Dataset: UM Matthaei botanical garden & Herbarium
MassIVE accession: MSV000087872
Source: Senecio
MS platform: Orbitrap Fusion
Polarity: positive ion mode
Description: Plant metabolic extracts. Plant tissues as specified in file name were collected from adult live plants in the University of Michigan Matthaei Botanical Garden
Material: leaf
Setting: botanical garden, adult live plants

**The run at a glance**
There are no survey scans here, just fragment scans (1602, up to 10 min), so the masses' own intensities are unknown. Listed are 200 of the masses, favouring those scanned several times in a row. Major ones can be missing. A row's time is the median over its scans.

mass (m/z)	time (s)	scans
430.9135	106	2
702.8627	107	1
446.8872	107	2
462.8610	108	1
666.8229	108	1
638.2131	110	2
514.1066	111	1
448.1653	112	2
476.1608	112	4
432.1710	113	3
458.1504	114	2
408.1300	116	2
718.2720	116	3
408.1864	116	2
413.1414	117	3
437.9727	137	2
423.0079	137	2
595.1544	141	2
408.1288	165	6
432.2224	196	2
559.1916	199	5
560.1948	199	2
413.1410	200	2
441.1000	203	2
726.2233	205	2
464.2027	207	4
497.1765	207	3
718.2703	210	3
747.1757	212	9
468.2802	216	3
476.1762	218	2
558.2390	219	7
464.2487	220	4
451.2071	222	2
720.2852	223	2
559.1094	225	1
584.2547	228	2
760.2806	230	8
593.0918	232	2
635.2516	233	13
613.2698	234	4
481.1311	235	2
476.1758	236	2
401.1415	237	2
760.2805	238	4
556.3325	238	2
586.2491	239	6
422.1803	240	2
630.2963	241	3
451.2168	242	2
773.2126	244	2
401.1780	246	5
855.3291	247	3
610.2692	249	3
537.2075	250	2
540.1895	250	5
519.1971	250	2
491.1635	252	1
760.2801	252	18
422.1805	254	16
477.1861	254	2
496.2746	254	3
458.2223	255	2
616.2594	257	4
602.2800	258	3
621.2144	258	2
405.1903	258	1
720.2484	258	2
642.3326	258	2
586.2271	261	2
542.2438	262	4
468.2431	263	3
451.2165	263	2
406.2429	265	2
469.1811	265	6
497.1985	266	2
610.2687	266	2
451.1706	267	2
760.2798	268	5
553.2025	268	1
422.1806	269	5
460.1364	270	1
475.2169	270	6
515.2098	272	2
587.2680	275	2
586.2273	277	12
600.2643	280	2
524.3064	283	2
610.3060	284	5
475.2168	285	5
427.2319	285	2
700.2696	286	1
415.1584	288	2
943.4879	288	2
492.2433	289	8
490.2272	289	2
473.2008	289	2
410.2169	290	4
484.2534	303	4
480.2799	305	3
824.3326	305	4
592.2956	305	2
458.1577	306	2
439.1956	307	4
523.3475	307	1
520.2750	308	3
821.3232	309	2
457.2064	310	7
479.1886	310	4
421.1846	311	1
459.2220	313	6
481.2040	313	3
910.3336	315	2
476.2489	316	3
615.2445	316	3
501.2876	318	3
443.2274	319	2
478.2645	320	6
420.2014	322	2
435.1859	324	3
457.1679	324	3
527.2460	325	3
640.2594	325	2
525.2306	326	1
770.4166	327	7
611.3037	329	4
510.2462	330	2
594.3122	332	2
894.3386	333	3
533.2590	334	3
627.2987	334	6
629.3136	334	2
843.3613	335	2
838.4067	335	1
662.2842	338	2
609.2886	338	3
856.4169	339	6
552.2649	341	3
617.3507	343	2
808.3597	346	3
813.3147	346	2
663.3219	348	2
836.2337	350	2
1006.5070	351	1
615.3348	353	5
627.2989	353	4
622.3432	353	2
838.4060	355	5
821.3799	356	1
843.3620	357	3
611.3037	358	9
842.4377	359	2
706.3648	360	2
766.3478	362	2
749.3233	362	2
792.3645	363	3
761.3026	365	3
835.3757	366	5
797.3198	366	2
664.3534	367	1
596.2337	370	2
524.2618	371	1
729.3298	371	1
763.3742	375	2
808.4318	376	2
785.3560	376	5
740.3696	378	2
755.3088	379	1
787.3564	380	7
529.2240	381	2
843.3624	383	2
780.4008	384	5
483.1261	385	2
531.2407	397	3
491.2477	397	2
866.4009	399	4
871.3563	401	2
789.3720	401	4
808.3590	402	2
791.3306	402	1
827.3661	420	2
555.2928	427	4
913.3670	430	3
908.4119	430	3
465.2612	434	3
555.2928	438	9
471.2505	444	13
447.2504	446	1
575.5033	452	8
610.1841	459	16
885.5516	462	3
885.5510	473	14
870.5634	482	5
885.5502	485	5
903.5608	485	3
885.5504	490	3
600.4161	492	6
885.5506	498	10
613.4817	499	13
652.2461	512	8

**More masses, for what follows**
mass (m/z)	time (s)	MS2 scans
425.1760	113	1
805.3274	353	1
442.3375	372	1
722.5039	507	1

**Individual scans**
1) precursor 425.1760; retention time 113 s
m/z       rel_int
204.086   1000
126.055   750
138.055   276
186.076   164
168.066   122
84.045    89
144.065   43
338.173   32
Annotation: Tentatively NAGOS-2, CC(=O)NC1C(O)OC(CO)C(OC2OC(CO)C(O)C(O)C2NC(C)=O)C1O or a related isomer (C16H28N2O11, [M+H]+). Class: Organooxygen compounds.
Candidates for C16H28N2O11 [M+H]+, with the chance of each: NAGOS-2, CC(=O)NC1C(O)OC(CO)C(OC2OC(CO)C(O)C(O)C2NC(C)=O)C1O 0.35 | GlcpNAc-(1->3)-GalpNAc, CC(=O)NC1C(OC2C(O)C(CO)OC(O)C2NC(C)=O)OC(CO)C(O)C1O 0.20 | CC(=O)NC1C(O)OC(COC2OC(CO)C(O)C(O)C2NC(C)=O)C(O)C1O 0.05 | alpha-GalpNAc-(1->3)-GalfNAc, CC(=O)NC1C(OC2C(NC(C)=O)C(O)OC2C(O)CO)OC(CO)C(O)C1O 0.04 | none of these 0.36
Fragment ions: 84.045 C4H6NO+ | 126.055 C6H8NO2+ | 138.055 C7H8NO2+ | 144.065 C6H10NO3+ | 168.066 C8H10NO3+ | 186.076 C8H12NO4+ | 204.086 C8H14NO5+

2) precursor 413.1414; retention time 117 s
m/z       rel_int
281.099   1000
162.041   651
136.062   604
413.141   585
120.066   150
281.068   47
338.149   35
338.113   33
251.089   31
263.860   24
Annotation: N6-Threonylcarbamoyladenosine, CC(O)C(NC(=O)Nc1ncnc2c1ncn2C1OC(CO)C(O)C1O)C(=O)O or a close isomer (C15H20N6O8, [M+H]+). Class: Purine nucleosides.
Candidates for C15H20N6O8 [M+H]+, with the chance of each: N6-Threonylcarbamoyladenosine, CC(O)C(NC(=O)Nc1ncnc2c1ncn2C1OC(CO)C(O)C1O)C(=O)O 0.45 | none of these 0.55
Fragment ions: 120.066 C4H10NO3+ | 136.062 C5H6N5+ | 281.068 C14H9N4O3+ | 281.099 C10H13N6O4+ | 413.141 C15H21N6O8+ precursor

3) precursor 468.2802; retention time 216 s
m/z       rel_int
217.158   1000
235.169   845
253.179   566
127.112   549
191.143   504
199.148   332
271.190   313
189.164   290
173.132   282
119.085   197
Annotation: Likely Atractyloside B, CC(C)(OC1OC(CO)C(O)C(O)C1O)C1CCC(O)(CO)C2CC(O)C(C)(O)C2C1 or a close isomer (C21H38O10, [M+NH4]+). Class: Prenol lipids.
Candidates for C21H38O10 [M+NH4]+, with the chance of each: Atractyloside B, CC(C)(OC1OC(CO)C(O)C(O)C1O)C1CCC(O)(CO)C2CC(O)C(C)(O)C2C1 0.16 | none of these 0.84
Fragment ions: 119.085 C9H11+ | 127.112 C8H15O+ | 173.132 C13H17+ | 189.164 C14H21+ | 191.143 C13H19O+ | 199.148 C15H19+ | 217.158 C15H21O+ | 235.169 C15H23O2+ | 253.179 C15H25O3+ | 271.190 C15H27O4+

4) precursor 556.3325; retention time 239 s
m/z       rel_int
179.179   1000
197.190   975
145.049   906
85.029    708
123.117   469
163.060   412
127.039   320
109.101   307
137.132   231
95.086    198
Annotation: Tentatively CC(CCC1C(C)CC(OC2OC(CO)C(O)C(O)C2O)CC1(C)C)OC1OC(CO)C(O)C(O)C1O or a related isomer (C25H46O12, [M+NH4]+).
Fragment ions: 85.029 C4H5O2+ | 95.086 C7H11+ | 109.101 C8H13+ | 123.117 C9H15+ | 127.039 C6H7O3+ | 137.132 C10H17+ | 145.049 C6H9O4+ | 163.060 C6H11O5+ | 179.179 C13H23+ | 197.190 C13H25O+

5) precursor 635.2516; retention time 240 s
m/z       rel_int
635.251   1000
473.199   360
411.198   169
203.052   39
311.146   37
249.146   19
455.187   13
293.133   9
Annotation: Ion C26H44NaO16+, likely [M+Na]+ of C26H44O16; structure open.
Candidates for C26H44O16 [M+Na]+, with the chance of each: CC(CC=CCC(C)C(CC(=O)O)OC1OC(CO)C(O)C(O)C1O)C(CC(=O)O)OC1OC(CO)C(O)C(O)C1O 0.19 | none of these 0.81
Fragment ions: 203.052 C6H12NaO6+ | 249.146 C13H22NaO3+ | 311.146 C14H24NaO6+ | 411.198 C19H32NaO8+ | 473.199 C20H34NaO11+ | 635.251 C26H44NaO16+ precursor

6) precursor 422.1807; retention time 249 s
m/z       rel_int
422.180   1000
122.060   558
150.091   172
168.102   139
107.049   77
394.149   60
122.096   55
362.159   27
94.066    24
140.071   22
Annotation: Ion C21H28NO8+, likely [M+H]+ of C21H27NO8; structure open. Class: Carboxylic acids and derivatives.
Fragment ions: 94.066 C6H8N+ | 107.049 C7H7O+ | 122.060 C7H8NO+ | 122.096 C8H12N+ | 150.091 C9H12NO+ | 168.102 C9H14NO2+ | 362.159 C19H24NO6+ loss of C2H4O2 | 394.149 C19H24NO8+ loss of C2H4 | 422.180 C21H28NO8+ precursor

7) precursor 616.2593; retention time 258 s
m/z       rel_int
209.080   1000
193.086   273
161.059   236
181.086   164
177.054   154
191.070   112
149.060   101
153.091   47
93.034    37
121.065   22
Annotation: Tentatively COc1cc(C=CCO)cc(OC)c1OC(CO)C(O)c1cc(OC)c(OC2OC(CO)C(O)C(O)C2O)c(OC)c1 or a related isomer (C28H38O14, [M+NH4]+). Class: Lignan glycosides.
Candidates for C28H38O14 [M+NH4]+, with the chance of each: COc1cc(C=CCO)cc(OC)c1OC(CO)C(O)c1cc(OC)c(OC2OC(CO)C(O)C(O)C2O)c(OC)c1 0.11 | COc1cc(C(O)C(COC2OC(CO)C(O)C(O)C2O)Oc2c(OC)cc(C=CCO)cc2OC)cc(OC)c1O 0.09 | COc1cc(C(O)C(CO)Oc2c(OC)cc(C=CCOC3OC(CO)C(O)C(O)C3O)cc2OC)cc(OC)c1O 0.04 | COc1cc(C(O)C(COC2C(O)OC(CO)C(O)C2O)Oc2c(OC)cc(C=CCO)cc2OC)cc(OC)c1O 0.03 | none of these 0.73
Fragment ions: 149.060 C9H9O2+ | 153.091 C9H13O2+ | 161.059 C10H9O2+ | 177.054 C10H9O3+ | 181.086 C10H13O3+ | 191.070 C11H11O3+ | 193.086 C11H13O3+ | 209.080 C11H13O4+

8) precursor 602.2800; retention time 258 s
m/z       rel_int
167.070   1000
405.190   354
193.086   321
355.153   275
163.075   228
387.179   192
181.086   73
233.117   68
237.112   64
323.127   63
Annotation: Tentatively COc1cc(CC(CO)C(COC2OC(CO)C(O)C(O)C2O)Cc2cc(OC)c(O)c(OC)c2)cc(OC)c1O or a related isomer (C28H40O13, [M+NH4]+). Class: Lignan glycosides.
Candidates for C28H40O13 [M+NH4]+, with the chance of each: COc1cc(CC(CO)C(COC2OC(CO)C(O)C(O)C2O)Cc2cc(OC)c(O)c(OC)c2)cc(OC)c1O 0.23 | COCC(Cc1cc(OC)c(O)c(OC)c1)C(COC1OC(CO)C(O)C(O)C1O)Cc1cc(O)c(O)c(OC)c1 0.04 | COc1cc(CC(CO)C(CO)Cc2cc(OC)c(OC3OC(CO)C(O)C(O)C3O)c(OC)c2)cc(OC)c1O 0.03 | none of these 0.70
Fragment ions: 163.075 C10H11O2+ | 167.070 C9H11O3+ | 181.086 C10H13O3+ | 193.086 C11H13O3+ | 233.117 C14H17O3+ | 237.112 C13H17O4+ | 323.127 C20H19O4+ | 405.190 C22H29O7+

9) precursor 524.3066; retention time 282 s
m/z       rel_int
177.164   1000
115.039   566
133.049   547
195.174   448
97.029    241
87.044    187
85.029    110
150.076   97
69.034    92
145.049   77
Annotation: [M+NH4]+ of C24H42O11; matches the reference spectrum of CC(O)C=CC1C(C)CC(OC2OC(COC3OCC(O)(CO)C3O)C(O)C(O)C2O)CC1(C)C. Stereochemistry is not determined. Compound class: Prenol lipids.
Fragment ions: 85.029 C4H5O2+ | 87.044 C4H7O2+ | 97.029 C5H5O2+ | 115.039 C5H7O3+ | 133.049 C5H9O4+ | 145.049 C6H9O4+ | 150.076 C5H12NO4+ | 177.164 C13H21+ | 195.174 C13H23O+

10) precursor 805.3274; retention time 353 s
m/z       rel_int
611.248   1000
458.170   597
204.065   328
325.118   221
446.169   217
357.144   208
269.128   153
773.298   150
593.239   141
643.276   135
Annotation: [M+H]+ of C41H48N4O13. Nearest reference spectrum Ep-PxB-5, C=CC1=C(C)C(=Cc2[nH]c(C3c4[nH]c(Cc5[nH]c(C=O)c(C)c5CCOC5OC(CO)C(O)C(O)C5O)c(C)c4C(=O)C3C(=O)OC)c(CCC(=O)O)c2C)NC1=O; the fit is partial, so an isomer is as likely.
Fragment ions: 204.065 C11H10NO3+ | 269.128 C16H17N2O2+ | 325.118 C18H17N2O4+ | 357.144 C19H21N2O5+ | 446.169 C22H26N2O8+• | 458.170 C26H24N3O5+

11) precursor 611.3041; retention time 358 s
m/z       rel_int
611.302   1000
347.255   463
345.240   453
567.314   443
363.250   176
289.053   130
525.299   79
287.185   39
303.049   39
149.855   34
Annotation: Ion C29H48NaO12+, likely [M+Na]+ of C29H48O12; structure open.
Fragment ions: 287.185 C15H27O5+ | 289.053 C9H14NaO9+ | 345.240 C20H34NaO3+ | 347.255 C20H36NaO3+ | 363.250 C20H36NaO4+ | 567.314 C28H48NaO10+ loss of CO2 | 611.302 C29H48NaO12+ precursor

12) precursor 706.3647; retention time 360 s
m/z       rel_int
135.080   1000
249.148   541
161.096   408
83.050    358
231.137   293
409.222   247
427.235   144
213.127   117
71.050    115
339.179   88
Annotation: Tentatively the lipid MGDG 24:5;O5 (C33H52O15, [M+NH4]+). This scan alone may not settle the call.
Fragment ions: 71.050 C4H7O+ | 83.050 C5H7O+ | 135.080 C9H11O+ | 161.096 C11H13O+ | 213.127 C15H17O+ | 231.137 C15H19O2+ | 249.148 C15H21O3+ | 339.179 C18H27O6+ | 409.222 C22H33O7+ | 427.235 C22H35O8+

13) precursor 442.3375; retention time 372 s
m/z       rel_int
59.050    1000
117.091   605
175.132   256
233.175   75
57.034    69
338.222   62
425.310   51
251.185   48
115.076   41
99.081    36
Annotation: Likely PPG (7), CC(O)COC(C)COC(C)COC(C)COC(C)COC(C)COC(C)CO (C21H44O8, [M+NH4]+). Class: Organooxygen compounds.
Candidates for C21H44O8 [M+NH4]+, with the chance of each: PPG (7), CC(O)COC(C)COC(C)COC(C)COC(C)COC(C)COC(C)CO 0.86 | CC(O)COCC(C)OCC(C)OCC(C)OCC(C)OCC(C)OCC(C)O 0.03 | none of these 0.11
Fragment ions: 57.034 C3H5O+ | 59.050 C3H7O+ | 115.076 C6H11O2+ | 117.091 C6H13O2+ | 175.132 C9H19O3+ | 233.175 C12H25O4+ | 251.185 C12H27O5+ | 425.310 C21H45O8+ loss of NH3

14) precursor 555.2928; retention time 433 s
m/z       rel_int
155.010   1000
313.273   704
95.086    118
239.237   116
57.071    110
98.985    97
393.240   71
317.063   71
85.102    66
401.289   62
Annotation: Probably LPI 16:0, C25H49O12P, as [M+H-H2O]+.
Fragment ions: 57.071 C4H9+ | 85.102 C6H13+ | 95.086 C7H11+ | 98.985 H4O4P+ | 155.010 C3H8O5P+ | 239.237 C16H31O+ | 313.273 C19H37O3+ | 317.063 C9H18O10P+ | 393.240 C19H38O6P+ | 401.289 C22H41O6+

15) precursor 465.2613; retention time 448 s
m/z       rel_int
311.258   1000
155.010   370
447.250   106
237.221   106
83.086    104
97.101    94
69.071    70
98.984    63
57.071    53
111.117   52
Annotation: Tentatively the lipid LPG 16:1 (C22H43O9P, [M+H-H2O]+).
Fragment ions: 57.071 C4H9+ | 69.071 C5H9+ | 83.086 C6H11+ | 97.101 C7H13+ | 98.984 H4O4P+ | 111.117 C8H15+ | 155.010 C3H8O5P+ | 237.221 C16H29O+ | 311.258 C19H35O3+ | 447.250 C22H40O7P+ loss of H2O

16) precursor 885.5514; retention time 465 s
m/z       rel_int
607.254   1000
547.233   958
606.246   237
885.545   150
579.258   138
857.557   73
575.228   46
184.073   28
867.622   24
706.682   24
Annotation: Tentatively Pheophytin-b, C=Cc1c(C)c2cc3nc(c4c5[nH]c(cc6nc(cc1[nH]2)C(C=O)=C6CC)c(C)c5C(=O)C4C(=O)OC)C(CCC(=O)OCC=C(C)CCCC(C)CCCC(C)CCCC(C)C)C3C or a related isomer (C55H72N4O6, [M+H]+). Class: Tetrapyrroles and derivatives.
Fragment ions: 547.233 C33H31N4O4+ | 575.228 C34H31N4O5+ | 579.258 C34H35N4O5+ | 606.246 C35H34N4O6+• | 607.254 C35H35N4O6+ | 857.557 C54H73N4O5+ loss of CO | 885.545 C55H73N4O6+ precursor

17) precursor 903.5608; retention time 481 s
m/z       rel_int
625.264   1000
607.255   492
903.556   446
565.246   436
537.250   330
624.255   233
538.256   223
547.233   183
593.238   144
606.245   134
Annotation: Tentatively C=Cc1c(C)c2cc3nc(c4c5nc(cc6[nH]c(cc1[nH]2)c(C)c6CC)C(C)=C5C(=O)OC4(O)C(=O)OC)C(CCC(=O)OCC=C(C)CCCC(C)CCCC(C)CCCC(C)C)C3C or a related isomer (C55H74N4O7, [M+H]+). Class: Tetrapyrroles and derivatives.
Fragment ions: 537.250 C32H33N4O4+ | 538.256 C29H36N3O7+ | 547.233 C33H31N4O4+ | 565.246 C33H33N4O5+ | 593.238 C34H33N4O6+ | 606.245 C35H34N4O6+• | 607.255 C35H35N4O6+ | 625.264 C35H37N4O7+ | 903.556 C55H75N4O7+ precursor

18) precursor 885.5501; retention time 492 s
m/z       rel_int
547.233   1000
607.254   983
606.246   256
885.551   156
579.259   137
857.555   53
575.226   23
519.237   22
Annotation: Tentatively Pheophytin-b, C=Cc1c(C)c2cc3nc(c4c5[nH]c(cc6nc(cc1[nH]2)C(C=O)=C6CC)c(C)c5C(=O)C4C(=O)OC)C(CCC(=O)OCC=C(C)CCCC(C)CCCC(C)CCCC(C)C)C3C or a related isomer (C55H72N4O6, [M+H]+). Class: Tetrapyrroles and derivatives.
Fragment ions: 547.233 C33H31N4O4+ | 579.259 C34H35N4O5+ | 606.246 C35H34N4O6+• | 607.254 C35H35N4O6+ | 857.555 C54H73N4O5+ loss of CO | 885.551 C55H73N4O6+ precursor

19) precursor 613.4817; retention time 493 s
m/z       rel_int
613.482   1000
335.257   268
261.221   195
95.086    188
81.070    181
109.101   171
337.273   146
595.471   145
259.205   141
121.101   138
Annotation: Ion C39H65O5+, likely [M+H]+ of C39H64O5; structure open. Class: Glycerolipids.
Fragment ions: 81.070 C6H9+ | 95.086 C7H11+ | 109.101 C8H13+ | 121.101 C9H13+ | 259.205 C18H27O+ | 261.221 C18H29O+ | 335.257 C21H35O3+ | 337.273 C21H37O3+ | 595.471 C39H63O4+ loss of H2O | 613.482 C39H65O5+ precursor

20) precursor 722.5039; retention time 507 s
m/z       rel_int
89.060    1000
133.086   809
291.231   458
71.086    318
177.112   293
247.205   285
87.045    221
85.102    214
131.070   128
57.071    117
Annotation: Tentatively CCCCCCCCCc1ccc(OCCOCCOCCOCCOCCOCCOCCOCCOCCOCCOCCO)cc1 or a related isomer (C37H68O12, [M+NH4]+). Class: Phenol ethers.
Candidates for C37H68O12 [M+NH4]+, with the chance of each: CCCCCCCCCc1ccc(OCCOCCOCCOCCOCCOCCOCCOCCOCCOCCOCCO)cc1 0.37 | CCCCCCC(C)(C)c1ccc(OCCOCCOCCOCCOCCOCCOCCOCCOCCOCCOCCO)cc1 0.11 | CCC(C)CCC(CC)c1ccc(OCCOCCOCCOCCOCCOCCOCCOCCOCCOCCOCCO)cc1 0.06 | none of these 0.46
Fragment ions: 57.071 C4H9+ | 71.086 C5H11+ | 85.102 C6H13+ | 87.045 C4H7O2+ | 89.060 C4H9O2+ | 131.070 C6H11O3+ | 133.086 C6H13O3+ | 177.112 C8H17O4+ | 247.205 C17H27O+ | 291.231 C19H31O2+

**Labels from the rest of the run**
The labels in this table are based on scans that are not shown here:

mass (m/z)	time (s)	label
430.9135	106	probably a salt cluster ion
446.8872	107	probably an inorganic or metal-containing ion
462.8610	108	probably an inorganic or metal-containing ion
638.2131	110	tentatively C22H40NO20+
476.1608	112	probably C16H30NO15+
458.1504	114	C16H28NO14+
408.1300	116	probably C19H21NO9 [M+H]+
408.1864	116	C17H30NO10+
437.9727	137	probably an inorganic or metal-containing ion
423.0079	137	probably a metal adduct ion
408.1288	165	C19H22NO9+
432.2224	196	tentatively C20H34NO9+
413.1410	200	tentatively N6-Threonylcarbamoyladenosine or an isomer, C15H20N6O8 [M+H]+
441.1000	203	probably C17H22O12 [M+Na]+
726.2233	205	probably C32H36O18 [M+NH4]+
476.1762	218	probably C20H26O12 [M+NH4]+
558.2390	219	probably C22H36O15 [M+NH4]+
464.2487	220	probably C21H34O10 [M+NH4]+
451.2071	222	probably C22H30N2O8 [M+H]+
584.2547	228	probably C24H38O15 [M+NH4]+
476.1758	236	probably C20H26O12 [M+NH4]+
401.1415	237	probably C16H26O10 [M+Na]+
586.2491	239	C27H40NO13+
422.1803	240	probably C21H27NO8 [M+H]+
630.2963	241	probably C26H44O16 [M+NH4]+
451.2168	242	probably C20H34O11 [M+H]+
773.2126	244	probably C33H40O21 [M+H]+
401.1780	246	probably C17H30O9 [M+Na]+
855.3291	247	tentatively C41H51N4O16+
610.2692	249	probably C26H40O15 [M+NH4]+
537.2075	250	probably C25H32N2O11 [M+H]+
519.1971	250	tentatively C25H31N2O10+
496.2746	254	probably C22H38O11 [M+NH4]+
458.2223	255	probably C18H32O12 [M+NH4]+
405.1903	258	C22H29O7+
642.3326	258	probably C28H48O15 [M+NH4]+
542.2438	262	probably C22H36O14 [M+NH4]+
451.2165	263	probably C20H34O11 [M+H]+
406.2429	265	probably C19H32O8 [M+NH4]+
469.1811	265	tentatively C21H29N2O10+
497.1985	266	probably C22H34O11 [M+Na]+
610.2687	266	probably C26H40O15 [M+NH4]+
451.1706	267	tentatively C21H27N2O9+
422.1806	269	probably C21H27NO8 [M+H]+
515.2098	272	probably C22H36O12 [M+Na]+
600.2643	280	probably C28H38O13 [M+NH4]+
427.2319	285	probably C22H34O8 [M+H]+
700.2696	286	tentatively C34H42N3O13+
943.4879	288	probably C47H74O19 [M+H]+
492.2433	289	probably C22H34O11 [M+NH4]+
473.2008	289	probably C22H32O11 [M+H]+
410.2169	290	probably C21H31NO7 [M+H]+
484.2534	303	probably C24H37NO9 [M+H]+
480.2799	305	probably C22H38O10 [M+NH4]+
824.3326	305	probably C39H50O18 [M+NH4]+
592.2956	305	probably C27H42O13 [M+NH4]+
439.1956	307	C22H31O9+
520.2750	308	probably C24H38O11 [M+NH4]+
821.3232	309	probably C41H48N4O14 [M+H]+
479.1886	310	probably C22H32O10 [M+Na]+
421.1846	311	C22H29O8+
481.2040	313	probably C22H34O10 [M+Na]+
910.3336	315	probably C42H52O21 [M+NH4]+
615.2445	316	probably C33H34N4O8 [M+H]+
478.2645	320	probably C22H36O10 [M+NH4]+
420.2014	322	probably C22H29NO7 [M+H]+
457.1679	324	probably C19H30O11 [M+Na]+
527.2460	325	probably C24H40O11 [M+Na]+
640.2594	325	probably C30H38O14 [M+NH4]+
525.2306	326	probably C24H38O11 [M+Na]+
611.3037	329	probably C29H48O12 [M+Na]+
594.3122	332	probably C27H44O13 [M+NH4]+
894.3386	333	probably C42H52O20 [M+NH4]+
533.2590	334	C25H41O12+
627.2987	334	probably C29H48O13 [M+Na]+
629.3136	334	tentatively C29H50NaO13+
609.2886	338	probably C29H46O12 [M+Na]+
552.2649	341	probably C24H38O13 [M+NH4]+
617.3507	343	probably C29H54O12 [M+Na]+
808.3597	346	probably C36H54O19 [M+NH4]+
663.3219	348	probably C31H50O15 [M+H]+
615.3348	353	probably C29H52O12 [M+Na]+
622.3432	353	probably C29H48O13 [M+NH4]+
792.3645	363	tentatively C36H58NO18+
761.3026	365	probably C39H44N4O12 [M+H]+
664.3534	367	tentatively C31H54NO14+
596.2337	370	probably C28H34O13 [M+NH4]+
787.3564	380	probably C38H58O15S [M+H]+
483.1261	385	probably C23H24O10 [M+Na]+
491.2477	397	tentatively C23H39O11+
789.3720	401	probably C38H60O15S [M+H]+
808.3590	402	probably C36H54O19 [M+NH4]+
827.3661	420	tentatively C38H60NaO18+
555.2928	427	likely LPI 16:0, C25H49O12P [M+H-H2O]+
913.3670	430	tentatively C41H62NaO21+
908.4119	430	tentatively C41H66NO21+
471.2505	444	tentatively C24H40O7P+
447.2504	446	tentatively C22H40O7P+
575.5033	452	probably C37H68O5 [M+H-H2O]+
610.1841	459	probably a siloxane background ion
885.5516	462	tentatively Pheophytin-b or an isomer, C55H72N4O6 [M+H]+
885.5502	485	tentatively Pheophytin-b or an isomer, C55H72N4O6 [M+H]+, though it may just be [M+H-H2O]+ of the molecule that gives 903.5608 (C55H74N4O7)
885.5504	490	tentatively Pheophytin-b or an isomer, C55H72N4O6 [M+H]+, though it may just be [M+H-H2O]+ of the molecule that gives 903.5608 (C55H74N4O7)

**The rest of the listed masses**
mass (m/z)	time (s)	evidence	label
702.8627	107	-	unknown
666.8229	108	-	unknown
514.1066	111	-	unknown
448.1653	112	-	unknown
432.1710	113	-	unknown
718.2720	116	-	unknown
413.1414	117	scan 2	N6-Threonylcarbamoyladenosine or an isomer, C15H20N6O8 [M+H]+
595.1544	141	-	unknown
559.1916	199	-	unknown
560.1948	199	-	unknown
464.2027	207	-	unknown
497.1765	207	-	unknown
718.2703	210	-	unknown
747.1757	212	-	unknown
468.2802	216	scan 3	likely Atractyloside B or an isomer, C21H38O10 [M+NH4]+
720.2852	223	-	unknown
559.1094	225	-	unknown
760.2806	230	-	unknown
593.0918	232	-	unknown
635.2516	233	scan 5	probably C26H44O16 [M+Na]+
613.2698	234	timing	probably [M+H]+ of the molecule that gives 635.2516 (C26H44O16)
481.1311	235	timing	probably [M+Na]+ of the molecule that gives 476.1758 (C20H26O12)
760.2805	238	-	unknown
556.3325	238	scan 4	tentatively CC(CCC1C(C)CC(OC2OC(CO)C(O)C(O)C2O)CC1(C)C)OC1OC(CO)C(O)C(O)C1O or an isomer, C25H46O12 [M+NH4]+
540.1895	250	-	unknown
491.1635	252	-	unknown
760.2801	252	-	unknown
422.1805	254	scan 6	probably C21H27NO8 [M+H]+
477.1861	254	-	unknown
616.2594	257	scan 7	tentatively COc1cc(C=CCO)cc(OC)c1OC(CO)C(O)c1cc(OC)c(OC2OC(CO)C(O)C(O)C2O)c(OC)c1 or an isomer, C28H38O14 [M+NH4]+
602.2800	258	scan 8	tentatively COc1cc(CC(CO)C(COC2OC(CO)C(O)C(O)C2O)Cc2cc(OC)c(O)c(OC)c2)cc(OC)c1O or an isomer, C28H40O13 [M+NH4]+
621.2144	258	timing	probably [M+Na]+ of the molecule that gives 616.2594 (C28H38O14)
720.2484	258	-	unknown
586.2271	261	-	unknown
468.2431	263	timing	probably [M+NH4]+ of the molecule that gives 451.2165 (C20H34O11)
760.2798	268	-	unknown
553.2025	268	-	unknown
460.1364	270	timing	probably [M+K]+ of the molecule that gives 422.1806 (C21H27NO8)
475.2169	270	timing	probably [M+H]+ of the molecule that gives 497.1985 (C22H34O11)
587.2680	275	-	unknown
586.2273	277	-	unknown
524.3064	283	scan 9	putatively CC(O)C=CC1C(C)CC(OC2OC(COC3OCC(O)(CO)C3O)C(O)C(O)C2O)CC1(C)C or an isomer, C24H42O11 [M+NH4]+
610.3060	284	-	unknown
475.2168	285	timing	probably [M+H]+ of the molecule that gives 492.2433 (C22H34O11)
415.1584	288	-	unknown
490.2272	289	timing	probably [M+NH4]+ of the molecule that gives 473.2008 (C22H32O11)
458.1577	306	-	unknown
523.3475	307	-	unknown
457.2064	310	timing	probably [M+H]+ of the molecule that gives 479.1886 (C22H32O10)
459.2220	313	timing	probably [M+H]+ of the molecule that gives 481.2040 (C22H34O10)
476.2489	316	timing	probably [M+NH4]+ of the molecule that gives 481.2040 (C22H34O10)
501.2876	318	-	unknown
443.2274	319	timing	probably [M+H-H2O]+ of the molecule that gives 478.2645 (C22H36O10)
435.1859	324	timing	probably [M+H]+ of the molecule that gives 457.1679 (C19H30O11)
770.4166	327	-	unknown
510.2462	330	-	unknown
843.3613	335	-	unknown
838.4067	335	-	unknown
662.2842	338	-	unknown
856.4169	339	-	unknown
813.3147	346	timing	probably [M+Na]+ of the molecule that gives 808.3597 (C36H54O19)
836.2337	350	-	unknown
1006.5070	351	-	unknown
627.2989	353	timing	probably [M+Na]+ of the molecule that gives 622.3432 (C29H48O13)
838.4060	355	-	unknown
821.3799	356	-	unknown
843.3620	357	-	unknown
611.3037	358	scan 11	probably C29H48O12 [M+Na]+
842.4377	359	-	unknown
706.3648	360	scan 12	tentatively MGDG 24:5;O5, C33H52O15 [M+NH4]+
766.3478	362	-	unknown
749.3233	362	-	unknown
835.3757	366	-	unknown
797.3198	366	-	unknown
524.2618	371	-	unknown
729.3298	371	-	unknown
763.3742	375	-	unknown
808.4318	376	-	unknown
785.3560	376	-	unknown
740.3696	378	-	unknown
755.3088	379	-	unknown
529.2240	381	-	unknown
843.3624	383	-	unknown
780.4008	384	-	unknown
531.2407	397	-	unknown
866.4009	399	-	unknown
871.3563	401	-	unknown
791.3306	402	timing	probably [M+H]+ of the molecule that gives 808.3590 (C36H54O19)
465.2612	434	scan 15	tentatively LPG 16:1, C22H43O9P [M+H-H2O]+
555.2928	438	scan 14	likely LPI 16:0, C25H49O12P [M+H-H2O]+
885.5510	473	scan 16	tentatively Pheophytin-b or an isomer, C55H72N4O6 [M+H]+
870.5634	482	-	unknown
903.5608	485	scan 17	tentatively C=Cc1c(C)c2cc3nc(c4c5nc(cc6[nH]c(cc1[nH]2)c(C)c6CC)C(C)=C5C(=O)OC4(O)C(=O)OC)C(CCC(=O)OCC=C(C)CCCC(C)CCCC(C)CCCC(C)C)C3C or an isomer, C55H74N4O7 [M+H]+
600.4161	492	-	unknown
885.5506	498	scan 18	tentatively Pheophytin-b or an isomer, C55H72N4O6 [M+H]+
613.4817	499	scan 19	probably C39H64O5 [M+H]+
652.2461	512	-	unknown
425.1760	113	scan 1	tentatively NAGOS-2 or an isomer, C16H28N2O11 [M+H]+
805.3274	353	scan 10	tentatively Ep-PxB-5 or an isomer, C41H48N4O13 [M+H]+
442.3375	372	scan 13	likely PPG (7), C21H44O8 [M+NH4]+, usually a lab contaminant
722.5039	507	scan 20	tentatively CCCCCCCCCc1ccc(OCCOCCOCCOCCOCCOCCOCCOCCOCCOCCOCCO)cc1 or an isomer, C37H68O12 [M+NH4]+, usually a lab contaminant

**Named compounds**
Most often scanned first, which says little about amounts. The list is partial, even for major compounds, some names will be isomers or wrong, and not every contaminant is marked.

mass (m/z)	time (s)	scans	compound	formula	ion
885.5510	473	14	tentatively Pheophytin-b or an isomer	C55H72N4O6	[M+H]+
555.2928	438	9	likely LPI 16:0	C25H49O12P	[M+H-H2O]+
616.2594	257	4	tentatively COc1cc(C=CCO)cc(OC)c1OC(CO)C(O)c1cc(OC)c(OC2OC(CO)C(O)C(O)C2O)c(OC)c1 or an isomer	C28H38O14	[M+NH4]+
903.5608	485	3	tentatively C=Cc1c(C)c2cc3nc(c4c5nc(cc6[nH]c(cc1[nH]2)c(C)c6CC)C(C)=C5C(=O)OC4(O)C(=O)OC)C(CCC(=O)OCC=C(C)CCCC(C)CCCC(C)CCCC(C)C)C3C or an isomer	C55H74N4O7	[M+H]+
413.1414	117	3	N6-Threonylcarbamoyladenosine or an isomer	C15H20N6O8	[M+H]+
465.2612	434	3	tentatively LPG 16:1	C22H43O9P	[M+H-H2O]+
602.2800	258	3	tentatively COc1cc(CC(CO)C(COC2OC(CO)C(O)C(O)C2O)Cc2cc(OC)c(O)c(OC)c2)cc(OC)c1O or an isomer	C28H40O13	[M+NH4]+
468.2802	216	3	likely Atractyloside B or an isomer	C21H38O10	[M+NH4]+
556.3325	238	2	tentatively CC(CCC1C(C)CC(OC2OC(CO)C(O)C(O)C2O)CC1(C)C)OC1OC(CO)C(O)C(O)C1O or an isomer	C25H46O12	[M+NH4]+
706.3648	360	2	tentatively MGDG 24:5;O5	C33H52O15	[M+NH4]+
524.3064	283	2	putatively CC(O)C=CC1C(C)CC(OC2OC(COC3OCC(O)(CO)C3O)C(O)C(O)C2O)CC1(C)C or an isomer	C24H42O11	[M+NH4]+
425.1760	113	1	tentatively NAGOS-2 or an isomer	C16H28N2O11	[M+H]+
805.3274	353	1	tentatively Ep-PxB-5 or an isomer	C41H48N4O13	[M+H]+
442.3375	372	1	likely PPG (7), usually a lab contaminant	C21H44O8	[M+NH4]+
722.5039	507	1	tentatively CCCCCCCCCc1ccc(OCCOCCOCCOCCOCCOCCOCCOCCOCCOCCOCCO)cc1 or an isomer, usually a lab contaminant	C37H68O12	[M+NH4]+